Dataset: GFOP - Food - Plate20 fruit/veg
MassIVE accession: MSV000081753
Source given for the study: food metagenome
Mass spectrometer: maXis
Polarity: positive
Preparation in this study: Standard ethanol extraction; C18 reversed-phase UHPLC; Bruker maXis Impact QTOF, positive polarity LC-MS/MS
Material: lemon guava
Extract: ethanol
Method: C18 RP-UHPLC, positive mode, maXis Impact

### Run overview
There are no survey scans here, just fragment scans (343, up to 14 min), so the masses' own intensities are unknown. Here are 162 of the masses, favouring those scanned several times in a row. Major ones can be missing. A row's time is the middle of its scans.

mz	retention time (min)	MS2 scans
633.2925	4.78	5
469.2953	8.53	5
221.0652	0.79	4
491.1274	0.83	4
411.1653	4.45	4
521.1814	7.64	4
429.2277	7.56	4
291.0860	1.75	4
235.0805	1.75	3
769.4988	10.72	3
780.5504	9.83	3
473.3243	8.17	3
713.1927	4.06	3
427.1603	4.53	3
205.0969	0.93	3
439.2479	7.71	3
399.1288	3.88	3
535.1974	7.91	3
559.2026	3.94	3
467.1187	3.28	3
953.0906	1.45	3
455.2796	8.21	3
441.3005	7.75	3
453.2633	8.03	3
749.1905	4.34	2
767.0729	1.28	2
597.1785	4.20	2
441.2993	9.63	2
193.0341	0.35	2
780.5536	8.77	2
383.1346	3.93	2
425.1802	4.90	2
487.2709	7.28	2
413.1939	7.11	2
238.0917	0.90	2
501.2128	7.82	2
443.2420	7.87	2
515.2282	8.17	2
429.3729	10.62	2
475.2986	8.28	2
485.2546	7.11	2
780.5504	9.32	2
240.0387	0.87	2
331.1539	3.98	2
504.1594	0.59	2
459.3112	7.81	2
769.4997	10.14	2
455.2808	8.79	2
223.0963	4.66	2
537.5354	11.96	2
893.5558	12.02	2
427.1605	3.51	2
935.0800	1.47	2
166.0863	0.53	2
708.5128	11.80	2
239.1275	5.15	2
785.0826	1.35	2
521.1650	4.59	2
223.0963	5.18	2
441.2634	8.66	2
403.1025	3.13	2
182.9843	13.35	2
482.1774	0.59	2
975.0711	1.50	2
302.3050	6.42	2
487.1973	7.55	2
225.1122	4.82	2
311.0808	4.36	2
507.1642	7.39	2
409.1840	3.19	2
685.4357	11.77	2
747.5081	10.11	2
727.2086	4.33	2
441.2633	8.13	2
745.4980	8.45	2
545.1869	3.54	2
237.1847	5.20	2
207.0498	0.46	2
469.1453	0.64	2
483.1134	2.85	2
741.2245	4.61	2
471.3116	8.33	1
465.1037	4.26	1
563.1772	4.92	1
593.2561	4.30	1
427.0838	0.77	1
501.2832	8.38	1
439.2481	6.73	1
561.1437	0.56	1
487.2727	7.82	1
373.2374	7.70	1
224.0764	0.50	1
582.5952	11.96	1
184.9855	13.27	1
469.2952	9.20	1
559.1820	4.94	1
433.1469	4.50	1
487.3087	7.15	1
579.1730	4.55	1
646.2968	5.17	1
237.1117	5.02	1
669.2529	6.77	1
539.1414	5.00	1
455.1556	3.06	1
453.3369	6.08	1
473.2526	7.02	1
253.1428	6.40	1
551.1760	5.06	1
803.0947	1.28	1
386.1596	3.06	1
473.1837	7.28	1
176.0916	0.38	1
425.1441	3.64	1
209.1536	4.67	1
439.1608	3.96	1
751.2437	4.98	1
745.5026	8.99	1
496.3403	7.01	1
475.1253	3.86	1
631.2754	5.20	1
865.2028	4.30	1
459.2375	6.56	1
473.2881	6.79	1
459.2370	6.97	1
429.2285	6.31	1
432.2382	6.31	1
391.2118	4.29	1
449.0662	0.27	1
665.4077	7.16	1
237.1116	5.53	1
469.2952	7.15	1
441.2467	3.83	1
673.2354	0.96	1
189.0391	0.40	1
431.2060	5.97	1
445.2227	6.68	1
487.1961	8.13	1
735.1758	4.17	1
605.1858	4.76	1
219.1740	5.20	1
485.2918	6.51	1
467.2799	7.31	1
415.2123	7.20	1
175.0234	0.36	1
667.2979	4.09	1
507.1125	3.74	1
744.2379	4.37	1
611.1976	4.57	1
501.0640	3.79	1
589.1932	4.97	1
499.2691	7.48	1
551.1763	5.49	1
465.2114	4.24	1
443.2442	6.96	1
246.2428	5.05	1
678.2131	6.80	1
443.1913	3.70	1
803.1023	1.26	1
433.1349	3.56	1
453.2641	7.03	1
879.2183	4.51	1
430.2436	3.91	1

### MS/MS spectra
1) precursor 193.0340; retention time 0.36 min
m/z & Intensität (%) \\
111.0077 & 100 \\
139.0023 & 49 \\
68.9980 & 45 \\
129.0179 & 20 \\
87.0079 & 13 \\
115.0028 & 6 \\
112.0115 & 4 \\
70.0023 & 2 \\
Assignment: [M+H]+ of Citric acid (C6H8O7); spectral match. O=C(O)CC(O)(CC(=O)O)C(=O)O.
Peaks: 68.9980 C3HO2+ (C3H8O5 lost); 87.0079 C3H3O3+ (C3H6O4 lost); 111.0077 C5H3O3+; 115.0028 C4H3O4+ (C2H6O3 lost); 129.0179 C5H5O4+ (CH2O2 + H2O lost)

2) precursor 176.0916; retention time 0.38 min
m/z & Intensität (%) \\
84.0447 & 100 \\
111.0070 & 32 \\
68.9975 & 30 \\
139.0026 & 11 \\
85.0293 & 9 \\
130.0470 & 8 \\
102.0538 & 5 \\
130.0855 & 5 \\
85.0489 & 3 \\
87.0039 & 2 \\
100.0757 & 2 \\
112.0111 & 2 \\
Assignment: Tentatively Poly(gamma-ethyl L-glutamate), CCOC(=O)CCC(N)C(=O)O (C7H13NO4, [M+H]+). Class: Carboxylic acids and derivatives.
Peaks: 68.9975 C3HO2+; 84.0447 C4H6NO+ (C3H8O3 lost); 85.0293 C4H5O2+ (C3H9NO2 lost); 102.0538 C4H8NO2+ (C3H6O2 lost); 130.0855 C6H12NO2+ (CH2O2 lost)
Chance of each structure for C7H13NO4 [M+H]+: Poly(gamma-ethyl L-glutamate), CCOC(=O)CCC(N)C(=O)O (0.68); 4-amino-5-ethoxy-5-oxopentanoic acid, CCOC(=O)C(N)CCC(=O)O (0.05); other (0.27)

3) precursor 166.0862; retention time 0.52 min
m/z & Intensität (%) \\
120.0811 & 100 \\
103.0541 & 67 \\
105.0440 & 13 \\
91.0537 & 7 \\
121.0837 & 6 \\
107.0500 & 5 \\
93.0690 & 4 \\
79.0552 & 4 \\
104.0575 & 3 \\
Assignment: [M+H]+ of Phenylalanine (C9H11NO2); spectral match. NC(Cc1ccccc1)C(=O)O. Compound class: Carboxylic acids and derivatives.
Peaks: 79.0552 C6H7+ (C3H5NO2 lost); 91.0537 C7H7+ benzyl/tropylium; 93.0690 C7H9+ (C2H3NO2 lost); 103.0541 C8H7+ (CH5NO2 lost); 107.0500 C7H7O+ (C2H5NO lost); 120.0811 C8H10N+ phenylalanine immonium

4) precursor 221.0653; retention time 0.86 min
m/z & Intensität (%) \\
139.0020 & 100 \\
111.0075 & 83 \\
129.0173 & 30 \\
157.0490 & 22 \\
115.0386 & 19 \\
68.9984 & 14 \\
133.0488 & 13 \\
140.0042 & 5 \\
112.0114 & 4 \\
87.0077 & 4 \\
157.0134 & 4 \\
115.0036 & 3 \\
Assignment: Ion C8H13O7+, likely [M+H]+ of C8H12O7; structure open. Class: Carboxylic acids and derivatives.
Peaks: 87.0077 C3H3O3+ (C5H10O4 lost); 111.0075 C5H3O3+; 115.0386 C5H7O3+ (C3H6O4 lost); 129.0173 C5H5O4+ (C3H8O3 lost); 133.0488 C5H9O4+ (C3H4O3 lost); 157.0490 C7H9O4+ (CH2O2 + H2O lost)
Chance of each structure for C8H12O7 [M+H]+: 2-(2-ethoxy-2-oxoethyl)-2-hydroxybutanedioic acid, CCOC(=O)CC(O)(CC(=O)O)C(=O)O (0.40); Citronensauredimethylester, COC(=O)CC(O)(CC(=O)OC)C(=O)O (0.04); 3-ethoxycarbonyl-3-hydroxypentanedioic acid, CCOC(=O)C(O)(CC(=O)O)CC(=O)O (0.03); other (0.53)

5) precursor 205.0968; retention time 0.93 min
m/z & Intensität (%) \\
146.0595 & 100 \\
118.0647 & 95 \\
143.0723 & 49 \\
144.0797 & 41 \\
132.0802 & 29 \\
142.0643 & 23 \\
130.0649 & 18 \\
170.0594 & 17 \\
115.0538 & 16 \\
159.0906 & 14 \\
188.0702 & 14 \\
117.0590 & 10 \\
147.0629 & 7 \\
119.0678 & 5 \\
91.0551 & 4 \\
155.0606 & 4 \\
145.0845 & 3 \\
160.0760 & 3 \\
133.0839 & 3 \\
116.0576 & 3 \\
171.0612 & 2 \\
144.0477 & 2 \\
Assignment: Level 2: Tryptophan | C11H12N2O2 | [M+H]+ | NC(Cc1c[nH]c2ccccc12)C(=O)O.
Peaks: 91.0551 C7H7+ (C4H6N2O2 lost); 115.0538 C9H7+ (C2H6N2O2 lost); 118.0647 C8H8N+ (C3H5NO2 lost); 130.0649 C9H8N+ indolylmethyl (quinolinium); 132.0802 C9H10N+ (C2H3NO2 lost); 142.0643 C10H8N+ (CH5NO2 lost); 143.0723 C10H9N+•; 144.0797 C10H10N+ (CH3NO2 lost); 146.0595 C9H8NO+ (C2H5NO lost); 159.0906 C10H11N2+ tryptophan immonium; 170.0594 C11H8NO+ (H2O + NH3 lost); 188.0702 C11H10NO2+ (NH3 lost)

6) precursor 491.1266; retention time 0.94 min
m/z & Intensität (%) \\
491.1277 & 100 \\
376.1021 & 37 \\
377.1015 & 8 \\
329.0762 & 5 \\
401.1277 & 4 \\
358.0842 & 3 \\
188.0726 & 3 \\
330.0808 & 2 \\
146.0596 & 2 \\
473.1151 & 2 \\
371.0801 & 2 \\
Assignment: Ion C20H24N2NaO11+, likely [M+Na]+ of C20H24N2O11; structure open.
Peaks: 146.0596 C9H8NO+; 473.1151 C20H22N2NaO10+ (H2O lost); 491.1277 C20H24N2NaO11+ precursor
Chance of each structure for C20H24N2O11 [M+Na]+: O=C(O)CC(NC(=O)CC1C(=O)N(C2OC(CO)C(O)C(O)C2O)c2ccccc21)C(=O)O (0.16); O=C(O)CC(NC(=O)Cc1c[nH]c2cc(OC3OC(CO)C(O)C(O)C3O)ccc12)C(=O)O (in silico) (0.13); O=C(O)CC(NC(=O)Cc1c[nH]c2ccc(OC3OC(CO)C(O)C(O)C3O)cc12)C(=O)O (in silico) (0.04); other (0.67)

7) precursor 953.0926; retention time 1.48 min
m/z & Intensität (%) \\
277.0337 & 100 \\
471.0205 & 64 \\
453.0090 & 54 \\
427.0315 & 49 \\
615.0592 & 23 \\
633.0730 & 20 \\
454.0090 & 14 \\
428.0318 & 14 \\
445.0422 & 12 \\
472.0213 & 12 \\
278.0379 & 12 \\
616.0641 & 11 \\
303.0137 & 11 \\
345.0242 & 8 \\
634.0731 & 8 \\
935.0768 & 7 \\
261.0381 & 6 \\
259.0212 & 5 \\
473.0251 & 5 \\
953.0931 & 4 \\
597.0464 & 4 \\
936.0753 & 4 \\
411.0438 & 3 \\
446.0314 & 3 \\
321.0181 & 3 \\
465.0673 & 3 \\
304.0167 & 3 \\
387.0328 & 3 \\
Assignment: [M+H]+ of C41H28O27; a weak lead is O=C(O)c1cc(O)c(O)c(O)c1Oc1cc2c(c(O)c1O)-c1c(cc(O)c(O)c1O)C(=O)OCC1OC(O)C3OC(=O)c4cc(O)c(O)c(O)c4-c4c(cc(O)c(O)c4O)C(=O)OC3C1OC2=O or something close to it. Class: Tannins.
Peaks: 259.0212 C13H7O6+; 261.0381 C13H9O6+; 277.0337 C13H9O7+; 345.0242 C16H9O9+; 471.0205 C21H11O13+; 615.0592 C27H19O17+; 935.0768 C41H27O26+ (H2O lost); 953.0931 C41H29O27+ precursor

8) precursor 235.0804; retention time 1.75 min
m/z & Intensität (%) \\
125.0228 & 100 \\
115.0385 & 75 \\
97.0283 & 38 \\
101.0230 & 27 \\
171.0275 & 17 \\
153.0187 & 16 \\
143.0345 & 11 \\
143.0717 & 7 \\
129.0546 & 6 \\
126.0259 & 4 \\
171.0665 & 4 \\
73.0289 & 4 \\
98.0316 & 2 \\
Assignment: Ion C9H15O7+, likely [M+H]+ of C9H14O7; structure open. Class: Carboxylic acids and derivatives.
Peaks: 97.0283 C5H5O2+ (C4H10O5 lost); 101.0230 C4H5O3+ (C5H10O4 lost); 115.0385 C5H7O3+ (C4H8O4 lost); 125.0228 C6H5O3+; 129.0546 C6H9O3+ (C3H6O4 lost); 143.0345 C6H7O4+ (C3H8O3 lost); 153.0187 C7H5O4+; 171.0275 C7H7O5+

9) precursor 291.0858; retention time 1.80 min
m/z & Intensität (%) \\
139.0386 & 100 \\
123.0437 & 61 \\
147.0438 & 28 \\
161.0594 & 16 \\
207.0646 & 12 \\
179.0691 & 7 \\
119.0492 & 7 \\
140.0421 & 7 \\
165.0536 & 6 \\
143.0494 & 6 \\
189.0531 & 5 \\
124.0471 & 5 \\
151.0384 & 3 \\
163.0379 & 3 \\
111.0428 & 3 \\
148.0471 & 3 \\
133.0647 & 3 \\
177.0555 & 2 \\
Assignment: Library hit: epicatechin; C15H14O6; [M+H]+; Oc1cc(O)c2c(c1)OC(c1ccc(O)c(O)c1)C(O)C2. Ambiguous: 3`,4,4`,5,7-Pentahydroxyflavan (Oc1cc(O)c2c(c1)OC(c1ccc(O)c(O)c1)CC2O) fits too.
Peaks: 111.0428 C6H7O2+ (C9H8O4 lost); 119.0492 C8H7O+ (C7H8O5 lost); 123.0437 C7H7O2+ (C8H8O4 lost); 133.0647 C9H9O+ (C6H6O5 lost); 139.0386 C7H7O3+ (C8H8O3 lost); 143.0494 C10H7O+ (C5H8O5 lost); 147.0438 C9H7O2+ (C6H8O4 lost); 151.0384 C8H7O3+ (C7H8O3 lost); 161.0594 C10H9O2+ (C5H6O4 lost); 163.0379 C9H7O3+ (C6H8O3 lost); 165.0536 C9H9O3+ (C6H6O3 lost); 179.0691 C10H11O3+ (C5H4O3 lost); 189.0531 C11H9O3+ (C4H6O3 lost); 207.0646 C11H11O4+ (C4H4O2 lost)

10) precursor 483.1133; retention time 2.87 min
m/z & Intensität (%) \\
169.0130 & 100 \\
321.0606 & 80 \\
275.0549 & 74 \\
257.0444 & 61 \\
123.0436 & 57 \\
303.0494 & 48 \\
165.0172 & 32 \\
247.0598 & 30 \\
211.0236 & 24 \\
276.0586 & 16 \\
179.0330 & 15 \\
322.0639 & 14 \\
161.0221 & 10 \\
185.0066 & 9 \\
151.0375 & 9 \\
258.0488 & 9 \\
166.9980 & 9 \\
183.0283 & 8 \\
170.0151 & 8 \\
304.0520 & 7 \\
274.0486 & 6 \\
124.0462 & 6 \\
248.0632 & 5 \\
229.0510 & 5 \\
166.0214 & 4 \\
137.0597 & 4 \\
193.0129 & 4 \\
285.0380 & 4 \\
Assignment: [M+H]+ of C21H22O13; a weak lead is O=C1c2c(cc(O)c(OC3OC(CO)C(O)C(O)C3O)c2O)OC(c2ccc(O)c(O)c2)C1O or something close to it. Class: Flavonoids.
Peaks: 123.0436 C7H7O2+; 151.0375 C8H7O3+; 161.0221 C9H5O3+; 165.0172 C8H5O4+; 169.0130 C7H5O5+; 179.0330 C9H7O4+; 183.0283 C8H7O5+; 185.0066 C7H5O6+; 211.0236 C9H7O6+; 247.0598 C13H11O5+; 257.0444 C14H9O5+; 275.0549 C14H11O6+; 303.0494 C15H11O7+ (C6H12O6 lost); 321.0606 C15H13O8+ (C6H10O5 lost)

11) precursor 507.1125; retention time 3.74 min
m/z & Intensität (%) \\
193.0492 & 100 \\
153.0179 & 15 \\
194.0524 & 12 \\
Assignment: [M+H]+ of C23H22O13; a weak lead is Cc1cc(=O)c2c(O)cc(OC3OC(COC(=O)c4cc(O)c(O)c(O)c4)C(O)C(O)C3O)cc2o1 or something close to it. Class: Organooxygen compounds.
Peaks: 153.0179 C7H5O4+; 193.0492 C10H9O4+

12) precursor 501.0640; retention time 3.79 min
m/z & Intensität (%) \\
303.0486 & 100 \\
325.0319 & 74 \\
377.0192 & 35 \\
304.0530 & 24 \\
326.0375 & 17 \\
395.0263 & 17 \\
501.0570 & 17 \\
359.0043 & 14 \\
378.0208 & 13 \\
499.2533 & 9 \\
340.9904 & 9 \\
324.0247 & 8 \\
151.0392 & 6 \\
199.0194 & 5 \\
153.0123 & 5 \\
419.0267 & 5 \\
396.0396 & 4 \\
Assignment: [M+Na]+ of C21H18O13; a weak lead is Quercetin-3-O-glucuronide, O=C(O)C1OC(Oc2c(-c3ccc(O)c(O)c3)oc3cc(O)cc(O)c3c2=O)C(O)C(O)C1O or something close to it. Class: Flavonoids.
Peaks: 151.0392 C8H7O3+; 199.0194 C6H8NaO6+; 325.0319 C15H10NaO7+ (C6H8O6 lost); 395.0263 C16H11O12+ (C5H7NaO lost); 501.0570 C21H18NaO13+ precursor
Chance of each structure for C21H18O13 [M+Na]+: Quercetin-3-O-glucuronide, O=C(O)C1OC(Oc2c(-c3ccc(O)c(O)c3)oc3cc(O)cc(O)c3c2=O)C(O)C(O)C1O (0.30); Hypolaetin 8-glucuronide, O=C(O)C1OC(Oc2c(O)cc(O)c3c(=O)cc(-c4ccc(O)c(O)c4)oc23)C(O)C(O)C1O (0.07); O=C(O)C1OC(Oc2cc3oc(-c4ccc(O)c(O)c4)cc(=O)c3c(O)c2O)C(O)C(O)C1O (0.05); other (0.58)

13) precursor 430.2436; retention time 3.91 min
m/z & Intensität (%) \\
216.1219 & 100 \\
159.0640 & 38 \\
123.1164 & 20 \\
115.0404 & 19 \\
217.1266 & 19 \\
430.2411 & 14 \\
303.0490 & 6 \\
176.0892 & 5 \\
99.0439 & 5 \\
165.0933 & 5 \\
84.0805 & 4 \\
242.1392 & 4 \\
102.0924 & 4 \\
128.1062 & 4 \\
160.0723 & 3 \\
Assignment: Likely COC(=O)CCC(=O)OCCN1C(C)(C)CC(OC(=O)CCC(=O)OC)CC1(C)C (C21H35NO8, [M+H]+). Class: Carboxylic acids and derivatives.
Peaks: 84.0805 C5H10N+ tetrahydropyridinium (piperidine type); 99.0439 C5H7O2+; 115.0404 C8H5N+•; 123.1164 C9H15+; 159.0640 C7H11O4+; 216.1219 C10H18NO4+; 430.2411 C21H36NO8+ precursor
Chance of each structure for C21H35NO8 [M+H]+: COC(=O)CCC(=O)OCCN1C(C)(C)CC(OC(=O)CCC(=O)OC)CC1(C)C (0.78); other (0.22)

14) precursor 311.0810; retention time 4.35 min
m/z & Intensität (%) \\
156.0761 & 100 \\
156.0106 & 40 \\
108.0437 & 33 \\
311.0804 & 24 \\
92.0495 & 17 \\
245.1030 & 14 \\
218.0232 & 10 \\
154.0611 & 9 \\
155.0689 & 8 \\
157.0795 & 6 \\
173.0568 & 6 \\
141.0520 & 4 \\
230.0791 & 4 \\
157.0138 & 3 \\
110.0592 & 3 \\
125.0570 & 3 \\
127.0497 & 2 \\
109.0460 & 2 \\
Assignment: Likely Sulfadimethoxine, COc1cc(NS(=O)(=O)c2ccc(N)cc2)nc(OC)n1 (C12H14N4O4S, [M+H]+). Class: Benzene and substituted derivatives.
Peaks: 92.0495 C6H6N+; 108.0437 C6H6NO+; 154.0611 C6H8N3O2+ (C6H7NO2S lost); 156.0106 C6H6NO2S+ (C6H9N3O2 lost); 156.0761 C6H10N3O2+ (C6H5NO2S lost); 218.0232 C6H8N3O4S+ (C6H7N lost); 245.1030 C12H13N4O2+ (H2O2S lost); 311.0804 C12H15N4O4S+ precursor
Chance of each structure for C12H14N4O4S [M+H]+: Sulfadimethoxine, COc1cc(NS(=O)(=O)c2ccc(N)cc2)nc(OC)n1 (0.79); sulphamoprine, COc1cc(OC)nc(NS(=O)(=O)c2ccc(N)cc2)n1 (0.09); Sulfadoxine, COc1ncnc(NS(=O)(=O)c2ccc(N)cc2)c1OC (0.05); other (0.07)

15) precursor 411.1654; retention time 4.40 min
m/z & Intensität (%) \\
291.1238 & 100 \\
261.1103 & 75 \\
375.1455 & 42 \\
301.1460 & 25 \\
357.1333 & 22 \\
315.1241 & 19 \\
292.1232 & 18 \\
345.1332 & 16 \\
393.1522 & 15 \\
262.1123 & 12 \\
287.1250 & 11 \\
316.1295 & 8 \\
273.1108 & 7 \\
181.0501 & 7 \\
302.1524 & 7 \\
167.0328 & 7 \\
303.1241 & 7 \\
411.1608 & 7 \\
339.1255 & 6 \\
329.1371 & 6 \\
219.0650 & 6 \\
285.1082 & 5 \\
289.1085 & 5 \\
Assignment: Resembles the [M+H]+ spectrum of Isobiflorin (Cc1cc(=O)c2c(O)cc(O)c(C3OC(CO)C(O)C(O)C3O)c2o1, m/z 355.1024); the precursor differs by +C4H8. Ion C20H27O9+, neutral C20H26O9. The scaffold is a hypothesis.
Peaks: 181.0501 C9H9O4+; 219.0650 C12H11O4+ (C8H16O5 lost); 261.1103 C15H17O4+ (C5H10O5 lost); 273.1108 C16H17O4+ (C4H10O5 lost); 287.1250 C17H19O4+ (C3H8O5 lost); 291.1238 C16H19O5+ (C4H8O4 lost); 303.1241 C17H19O5+ (C3H8O4 lost); 315.1241 C18H19O5+; 329.1371 C19H21O5+; 345.1332 C19H21O6+; 357.1333 C20H21O6+ (3 H2O lost); 375.1455 C20H23O7+ (2 H2O lost); 393.1522 C20H25O8+ (H2O lost); 411.1608 C20H27O9+ precursor

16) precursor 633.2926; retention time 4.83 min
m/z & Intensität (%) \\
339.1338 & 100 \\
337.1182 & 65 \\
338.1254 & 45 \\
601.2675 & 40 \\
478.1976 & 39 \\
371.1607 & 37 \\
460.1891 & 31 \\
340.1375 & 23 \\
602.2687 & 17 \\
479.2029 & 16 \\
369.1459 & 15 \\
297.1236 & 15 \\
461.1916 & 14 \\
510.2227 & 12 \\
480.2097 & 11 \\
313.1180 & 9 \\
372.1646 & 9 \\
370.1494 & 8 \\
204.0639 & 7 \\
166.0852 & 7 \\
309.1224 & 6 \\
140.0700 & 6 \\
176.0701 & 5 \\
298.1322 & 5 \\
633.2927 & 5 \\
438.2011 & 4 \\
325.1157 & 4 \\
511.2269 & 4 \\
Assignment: Tentatively C=CC1=C(C)C(Cc2[nH]c(C3c4[nH]c(CC5NC(=O)C(C)=C5CCO)c(C)c4C(=O)C3C(=O)OC)c(CCC(=O)O)c2C)NC1=O (C34H40N4O8, [M+H]+). Class: Tetrapyrroles and derivatives.
Peaks: 140.0700 C7H10NO2+; 166.0852 C9H12NO2+; 176.0701 C10H10NO2+; 297.1236 C17H17N2O3+; 298.1322 C20H16N3+; 309.1224 C18H17N2O3+; 313.1180 C17H17N2O4+; 337.1182 C19H17N2O4+; 338.1254 C19H18N2O4+•; 339.1338 C19H19N2O4+; 370.1494 C17H24NO8+; 438.2011 C24H28N3O5+ (C10H13NO3 lost); 460.1891 C31H26NO3+; 480.2097 C26H30N3O6+ (C8H11NO2 lost); 601.2675 C33H37N4O7+ (CH4O lost); 633.2927 C34H41N4O8+ precursor
Chance of each structure for C34H40N4O8 [M+H]+: C=CC1=C(C)C(Cc2[nH]c(C3c4[nH]c(CC5NC(=O)C(C)=C5CCO)c(C)c4C(=O)C3C(=O)OC)c(CCC(=O)O)c2C)NC1=O (0.67); other (0.33)

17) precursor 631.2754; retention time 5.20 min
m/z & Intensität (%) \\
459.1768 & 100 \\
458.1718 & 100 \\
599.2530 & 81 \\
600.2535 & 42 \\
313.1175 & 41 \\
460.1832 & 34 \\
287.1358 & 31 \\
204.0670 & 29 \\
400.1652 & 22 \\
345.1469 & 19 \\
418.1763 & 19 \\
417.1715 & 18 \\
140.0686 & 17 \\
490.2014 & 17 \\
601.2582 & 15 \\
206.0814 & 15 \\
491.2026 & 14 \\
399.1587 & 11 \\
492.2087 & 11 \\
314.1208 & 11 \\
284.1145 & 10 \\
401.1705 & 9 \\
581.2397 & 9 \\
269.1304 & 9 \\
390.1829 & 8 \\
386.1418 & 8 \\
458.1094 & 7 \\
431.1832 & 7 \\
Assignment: Tentatively C=CC1=C(C)C(=Cc2[nH]c(C3c4[nH]c(CC5NC(=O)C(C)=C5CCO)c(C)c4C(=O)C3C(=O)OC)c(CCC(=O)O)c2C)NC1=O (C34H38N4O8, [M+H]+).
Peaks: 140.0686 C5H8N4O+•; 204.0670 C14H8N2+•; 206.0814 C11H12NO3+; 269.1304 C21H17+; 313.1175 C17H17N2O4+; 345.1469 C23H21O3+; 399.1587 C26H23O4+; 400.1652 C24H22N3O3+; 490.2014 C32H28NO4+; 491.2026 C29H31O7+ (C5H8N4O lost); 492.2087 C27H30N3O6+ (C7H9NO2 lost); 581.2397 C33H33N4O6+; 599.2530 C33H35N4O7+ (CH4O lost); 600.2535 C33H36N4O7+•
Chance of each structure for C34H38N4O8 [M+H]+: C=CC1=C(C)C(=Cc2[nH]c(C3c4[nH]c(CC5NC(=O)C(C)=C5CCO)c(C)c4C(=O)C3C(=O)OC)c(CCC(=O)O)c2C)NC1=O (0.66); C=CC1=C(C)C(c2[nH]c(C3c4[nH]c(Cc5[nH]c(C=O)c(C)c5CCO)c(C)c4C(=O)C3C(=O)OC)c(CCC(=O)O)c2C)NC1=O (0.04); other (0.30)

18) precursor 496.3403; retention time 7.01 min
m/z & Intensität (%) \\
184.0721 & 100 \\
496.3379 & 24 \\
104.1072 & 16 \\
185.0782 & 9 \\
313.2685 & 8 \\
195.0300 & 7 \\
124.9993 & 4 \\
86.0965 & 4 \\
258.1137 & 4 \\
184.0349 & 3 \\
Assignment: Fragments are those of a lysophosphatidylcholine. Mass fits LPC 16:0, C24H50NO7P, as [M+H]+. The spectrum gives chain length, not branching or attachment site.
Peaks: 86.0965 C5H12N+; 104.1072 C5H14NO+; 124.9993 C2H6O4P+; 184.0721 C5H15NO4P+; 496.3379 C24H51NO7P+ precursor

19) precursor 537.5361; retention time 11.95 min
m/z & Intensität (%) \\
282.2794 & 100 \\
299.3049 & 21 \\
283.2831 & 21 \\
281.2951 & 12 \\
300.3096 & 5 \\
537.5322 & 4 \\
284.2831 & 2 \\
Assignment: [M+H]+ of C34H68N2O2; a weak lead is N-[2-(hexadecanoylamino)ethyl]hexadecanamide, CCCCCCCCCCCCCCCC(=O)NCCNC(=O)CCCCCCCCCCCCCCC or something close to it. Class: Fatty Acyls.
Peaks: 281.2951 C18H37N2+; 282.2794 C18H36NO+; 299.3049 C18H39N2O+; 537.5322 C34H69N2O2+ precursor

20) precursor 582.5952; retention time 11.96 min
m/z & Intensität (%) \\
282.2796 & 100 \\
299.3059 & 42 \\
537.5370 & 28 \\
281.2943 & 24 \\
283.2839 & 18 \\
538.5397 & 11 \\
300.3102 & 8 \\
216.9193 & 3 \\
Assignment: [M+NH4]+ of C36H72N2O2; probably N-[2-(hexadecanoylamino)ethyl]octadecanamide, CCCCCCCCCCCCCCCCCC(=O)NCCNC(=O)CCCCCCCCCCCCCCC or a near isomer.
Peaks: 281.2943 C18H37N2+; 282.2796 C18H36NO+; 299.3059 C18H39N2O+; 537.5370 C34H69N2O2+ (C2H7N lost)

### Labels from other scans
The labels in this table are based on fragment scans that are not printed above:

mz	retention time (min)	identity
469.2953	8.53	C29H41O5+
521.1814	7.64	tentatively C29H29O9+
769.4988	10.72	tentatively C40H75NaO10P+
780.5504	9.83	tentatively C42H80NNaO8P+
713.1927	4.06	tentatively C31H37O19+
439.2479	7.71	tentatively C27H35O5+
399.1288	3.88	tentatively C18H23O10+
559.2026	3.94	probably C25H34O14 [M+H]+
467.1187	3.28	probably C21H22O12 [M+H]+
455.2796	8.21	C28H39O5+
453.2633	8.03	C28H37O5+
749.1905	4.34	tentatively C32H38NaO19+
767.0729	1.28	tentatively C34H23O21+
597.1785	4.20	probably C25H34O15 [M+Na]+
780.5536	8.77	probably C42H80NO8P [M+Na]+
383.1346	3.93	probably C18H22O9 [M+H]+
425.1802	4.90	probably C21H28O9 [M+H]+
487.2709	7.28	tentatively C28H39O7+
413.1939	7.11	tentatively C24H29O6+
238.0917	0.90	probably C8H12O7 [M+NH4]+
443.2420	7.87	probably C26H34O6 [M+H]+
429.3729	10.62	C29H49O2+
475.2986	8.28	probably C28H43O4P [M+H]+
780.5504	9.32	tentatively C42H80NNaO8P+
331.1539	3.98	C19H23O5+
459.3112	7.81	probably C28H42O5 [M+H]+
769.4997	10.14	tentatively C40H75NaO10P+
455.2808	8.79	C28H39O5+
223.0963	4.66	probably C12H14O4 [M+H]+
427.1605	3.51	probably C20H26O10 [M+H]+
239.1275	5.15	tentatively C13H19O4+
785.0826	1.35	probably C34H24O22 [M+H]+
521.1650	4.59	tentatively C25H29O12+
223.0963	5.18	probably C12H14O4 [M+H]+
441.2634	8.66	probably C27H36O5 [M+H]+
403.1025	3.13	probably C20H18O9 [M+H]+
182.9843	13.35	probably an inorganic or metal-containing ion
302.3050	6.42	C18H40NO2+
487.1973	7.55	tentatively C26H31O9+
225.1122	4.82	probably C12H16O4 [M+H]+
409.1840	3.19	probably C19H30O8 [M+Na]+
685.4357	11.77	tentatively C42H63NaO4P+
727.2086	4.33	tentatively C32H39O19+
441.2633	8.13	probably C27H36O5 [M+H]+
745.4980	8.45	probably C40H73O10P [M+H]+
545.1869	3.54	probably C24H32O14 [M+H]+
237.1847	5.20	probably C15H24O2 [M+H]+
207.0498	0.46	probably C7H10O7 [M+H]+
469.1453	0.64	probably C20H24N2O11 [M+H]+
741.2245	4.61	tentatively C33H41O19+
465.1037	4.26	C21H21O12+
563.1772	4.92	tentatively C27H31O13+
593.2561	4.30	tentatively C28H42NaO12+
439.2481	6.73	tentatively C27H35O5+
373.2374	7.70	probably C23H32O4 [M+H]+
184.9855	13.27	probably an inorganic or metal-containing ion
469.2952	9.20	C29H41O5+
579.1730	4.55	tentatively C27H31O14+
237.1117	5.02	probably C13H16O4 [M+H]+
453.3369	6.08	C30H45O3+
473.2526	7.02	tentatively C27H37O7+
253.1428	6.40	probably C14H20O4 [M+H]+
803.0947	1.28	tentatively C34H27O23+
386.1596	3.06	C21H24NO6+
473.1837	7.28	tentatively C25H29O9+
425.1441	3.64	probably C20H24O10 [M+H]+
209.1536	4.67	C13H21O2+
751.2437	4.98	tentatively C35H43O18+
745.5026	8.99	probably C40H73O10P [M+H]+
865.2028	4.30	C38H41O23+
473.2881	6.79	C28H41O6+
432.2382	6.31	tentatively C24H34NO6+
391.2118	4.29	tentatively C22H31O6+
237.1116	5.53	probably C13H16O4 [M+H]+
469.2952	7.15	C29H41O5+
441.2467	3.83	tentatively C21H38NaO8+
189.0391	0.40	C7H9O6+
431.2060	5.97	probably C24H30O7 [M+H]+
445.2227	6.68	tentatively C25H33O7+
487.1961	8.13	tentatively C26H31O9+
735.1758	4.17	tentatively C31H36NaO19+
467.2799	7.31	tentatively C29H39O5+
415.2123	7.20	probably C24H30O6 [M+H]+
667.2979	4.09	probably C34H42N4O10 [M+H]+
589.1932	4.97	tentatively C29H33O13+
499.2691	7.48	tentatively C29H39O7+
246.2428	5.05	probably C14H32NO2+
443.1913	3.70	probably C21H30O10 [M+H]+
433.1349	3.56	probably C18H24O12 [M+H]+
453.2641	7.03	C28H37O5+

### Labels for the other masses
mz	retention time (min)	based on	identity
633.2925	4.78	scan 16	tentatively C=CC1=C(C)C(Cc2[nH]c(C3c4[nH]c(CC5NC(=O)C(C)=C5CCO)c(C)c4C(=O)C3C(=O)OC)c(CCC(=O)O)c2C)NC1=O, C34H40N4O8 [M+H]+
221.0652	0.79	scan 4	probably C8H12O7 [M+H]+
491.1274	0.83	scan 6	probably C20H24N2O11 [M+Na]+
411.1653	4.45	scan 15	probably C20H26O9 [M+H]+
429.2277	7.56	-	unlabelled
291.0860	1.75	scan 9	putatively epicatechin or an isomer, C15H14O6 [M+H]+
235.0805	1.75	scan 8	probably C9H14O7 [M+H]+
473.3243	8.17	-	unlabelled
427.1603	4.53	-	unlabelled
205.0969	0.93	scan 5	putatively Tryptophan, C11H12N2O2 [M+H]+
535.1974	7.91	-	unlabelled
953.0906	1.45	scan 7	tentatively O=C(O)c1cc(O)c(O)c(O)c1Oc1cc2c(c(O)c1O)-c1c(cc(O)c(O)c1O)C(=O)OCC1OC(O)C3OC(=O)c4cc(O)c(O)c(O)c4-c4c(cc(O)c(O)c4O)C(=O)OC3C1OC2=O or an isomer, C41H28O27 [M+H]+
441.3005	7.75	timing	probably [M+H-H2O]+ of the molecule that gives 459.3112 (C28H42O5)
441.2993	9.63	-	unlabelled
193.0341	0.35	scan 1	putatively Citric acid, C6H8O7 [M+H]+
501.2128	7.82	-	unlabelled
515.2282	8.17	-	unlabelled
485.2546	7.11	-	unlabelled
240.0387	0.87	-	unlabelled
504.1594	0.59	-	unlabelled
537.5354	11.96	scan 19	tentatively N-[2-(hexadecanoylamino)ethyl]hexadecanamide or an isomer, C34H68N2O2 [M+H]+, usually a lab contaminant
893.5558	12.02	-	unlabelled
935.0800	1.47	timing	probably [M+H-H2O]+ of the molecule that gives 953.0906 (C41H28O27)
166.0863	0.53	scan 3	putatively Phenylalanine, C9H11NO2 [M+H]+
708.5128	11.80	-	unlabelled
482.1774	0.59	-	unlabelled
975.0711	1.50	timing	probably [M+Na]+ of the molecule that gives 953.0906 (C41H28O27)
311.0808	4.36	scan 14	likely Sulfadimethoxine, C12H14N4O4S [M+H]+, often an added standard
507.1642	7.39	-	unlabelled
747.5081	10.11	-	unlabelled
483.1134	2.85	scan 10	tentatively O=C1c2c(cc(O)c(OC3OC(CO)C(O)C(O)C3O)c2O)OC(c2ccc(O)c(O)c2)C1O or an isomer, C21H22O13 [M+H]+
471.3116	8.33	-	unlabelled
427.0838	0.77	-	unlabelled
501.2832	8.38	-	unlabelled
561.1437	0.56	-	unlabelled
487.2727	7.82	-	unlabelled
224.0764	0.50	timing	probably [M+NH4]+ of the molecule that gives 207.0498 (C7H10O7)
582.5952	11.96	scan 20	likely N-[2-(hexadecanoylamino)ethyl]octadecanamide or an isomer, C36H72N2O2 [M+NH4]+, usually a lab contaminant
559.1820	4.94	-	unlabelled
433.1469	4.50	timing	probably [M+Na]+ of the molecule that gives 411.1653 (C20H26O9)
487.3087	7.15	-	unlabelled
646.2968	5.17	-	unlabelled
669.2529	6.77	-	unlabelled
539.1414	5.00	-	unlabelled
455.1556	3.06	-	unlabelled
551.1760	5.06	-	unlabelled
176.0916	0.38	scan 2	tentatively Poly(gamma-ethyl L-glutamate), C7H13NO4 [M+H]+
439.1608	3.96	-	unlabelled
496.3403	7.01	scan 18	LPC 16:0, C24H50NO7P [M+H]+
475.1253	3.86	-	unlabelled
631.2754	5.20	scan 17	tentatively C=CC1=C(C)C(=Cc2[nH]c(C3c4[nH]c(CC5NC(=O)C(C)=C5CCO)c(C)c4C(=O)C3C(=O)OC)c(CCC(=O)O)c2C)NC1=O, C34H38N4O8 [M+H]+
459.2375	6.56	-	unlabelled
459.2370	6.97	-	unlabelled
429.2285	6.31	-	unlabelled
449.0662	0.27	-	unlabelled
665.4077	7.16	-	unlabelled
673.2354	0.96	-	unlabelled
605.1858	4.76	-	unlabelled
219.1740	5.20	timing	probably [M+H-H2O]+ of the molecule that gives 237.1847 (C15H24O2)
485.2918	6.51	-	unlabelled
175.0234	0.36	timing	probably [M+H-H2O]+ of the molecule that gives 193.0341 (putatively Citric acid)
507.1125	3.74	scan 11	tentatively Cc1cc(=O)c2c(O)cc(OC3OC(COC(=O)c4cc(O)c(O)c(O)c4)C(O)C(O)C3O)cc2o1 or an isomer, C23H22O13 [M+H]+
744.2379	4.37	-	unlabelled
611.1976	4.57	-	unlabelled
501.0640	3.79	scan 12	tentatively Quercetin-3-O-glucuronide or an isomer, C21H18O13 [M+Na]+
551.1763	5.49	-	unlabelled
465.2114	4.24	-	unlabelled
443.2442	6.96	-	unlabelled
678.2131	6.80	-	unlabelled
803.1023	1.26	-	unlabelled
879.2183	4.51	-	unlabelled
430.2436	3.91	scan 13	likely COC(=O)CCC(=O)OCCN1C(C)(C)CC(OC(=O)CCC(=O)OC)CC1(C)C, C21H35NO8 [M+H]+, usually a lab contaminant

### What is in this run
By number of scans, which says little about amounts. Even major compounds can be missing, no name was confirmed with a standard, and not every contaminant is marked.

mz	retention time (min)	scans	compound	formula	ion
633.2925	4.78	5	tentatively C=CC1=C(C)C(Cc2[nH]c(C3c4[nH]c(CC5NC(=O)C(C)=C5CCO)c(C)c4C(=O)C3C(=O)OC)c(CCC(=O)O)c2C)NC1=O	C34H40N4O8	[M+H]+
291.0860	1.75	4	putatively epicatechin or an isomer	C15H14O6	[M+H]+
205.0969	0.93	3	putatively Tryptophan	C11H12N2O2	[M+H]+
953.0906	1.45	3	tentatively O=C(O)c1cc(O)c(O)c(O)c1Oc1cc2c(c(O)c1O)-c1c(cc(O)c(O)c1O)C(=O)OCC1OC(O)C3OC(=O)c4cc(O)c(O)c(O)c4-c4c(cc(O)c(O)c4O)C(=O)OC3C1OC2=O or an isomer	C41H28O27	[M+H]+
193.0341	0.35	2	putatively Citric acid	C6H8O7	[M+H]+
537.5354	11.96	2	tentatively N-[2-(hexadecanoylamino)ethyl]hexadecanamide or an isomer, usually a lab contaminant	C34H68N2O2	[M+H]+
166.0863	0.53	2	putatively Phenylalanine	C9H11NO2	[M+H]+
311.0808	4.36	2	likely Sulfadimethoxine, often an added standard	C12H14N4O4S	[M+H]+
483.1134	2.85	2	tentatively O=C1c2c(cc(O)c(OC3OC(CO)C(O)C(O)C3O)c2O)OC(c2ccc(O)c(O)c2)C1O or an isomer	C21H22O13	[M+H]+
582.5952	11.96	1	likely N-[2-(hexadecanoylamino)ethyl]octadecanamide or an isomer, usually a lab contaminant	C36H72N2O2	[M+NH4]+
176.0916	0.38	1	tentatively Poly(gamma-ethyl L-glutamate)	C7H13NO4	[M+H]+
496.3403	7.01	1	LPC 16:0	C24H50NO7P	[M+H]+
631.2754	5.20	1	tentatively C=CC1=C(C)C(=Cc2[nH]c(C3c4[nH]c(CC5NC(=O)C(C)=C5CCO)c(C)c4C(=O)C3C(=O)OC)c(CCC(=O)O)c2C)NC1=O	C34H38N4O8	[M+H]+
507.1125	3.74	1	tentatively Cc1cc(=O)c2c(O)cc(OC3OC(COC(=O)c4cc(O)c(O)c(O)c4)C(O)C(O)C3O)cc2o1 or an isomer	C23H22O13	[M+H]+
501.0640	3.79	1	tentatively Quercetin-3-O-glucuronide or an isomer	C21H18O13	[M+Na]+
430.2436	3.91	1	likely COC(=O)CCC(=O)OCCN1C(C)(C)CC(OC(=O)CCC(=O)OC)CC1(C)C, usually a lab contaminant	C21H35NO8	[M+H]+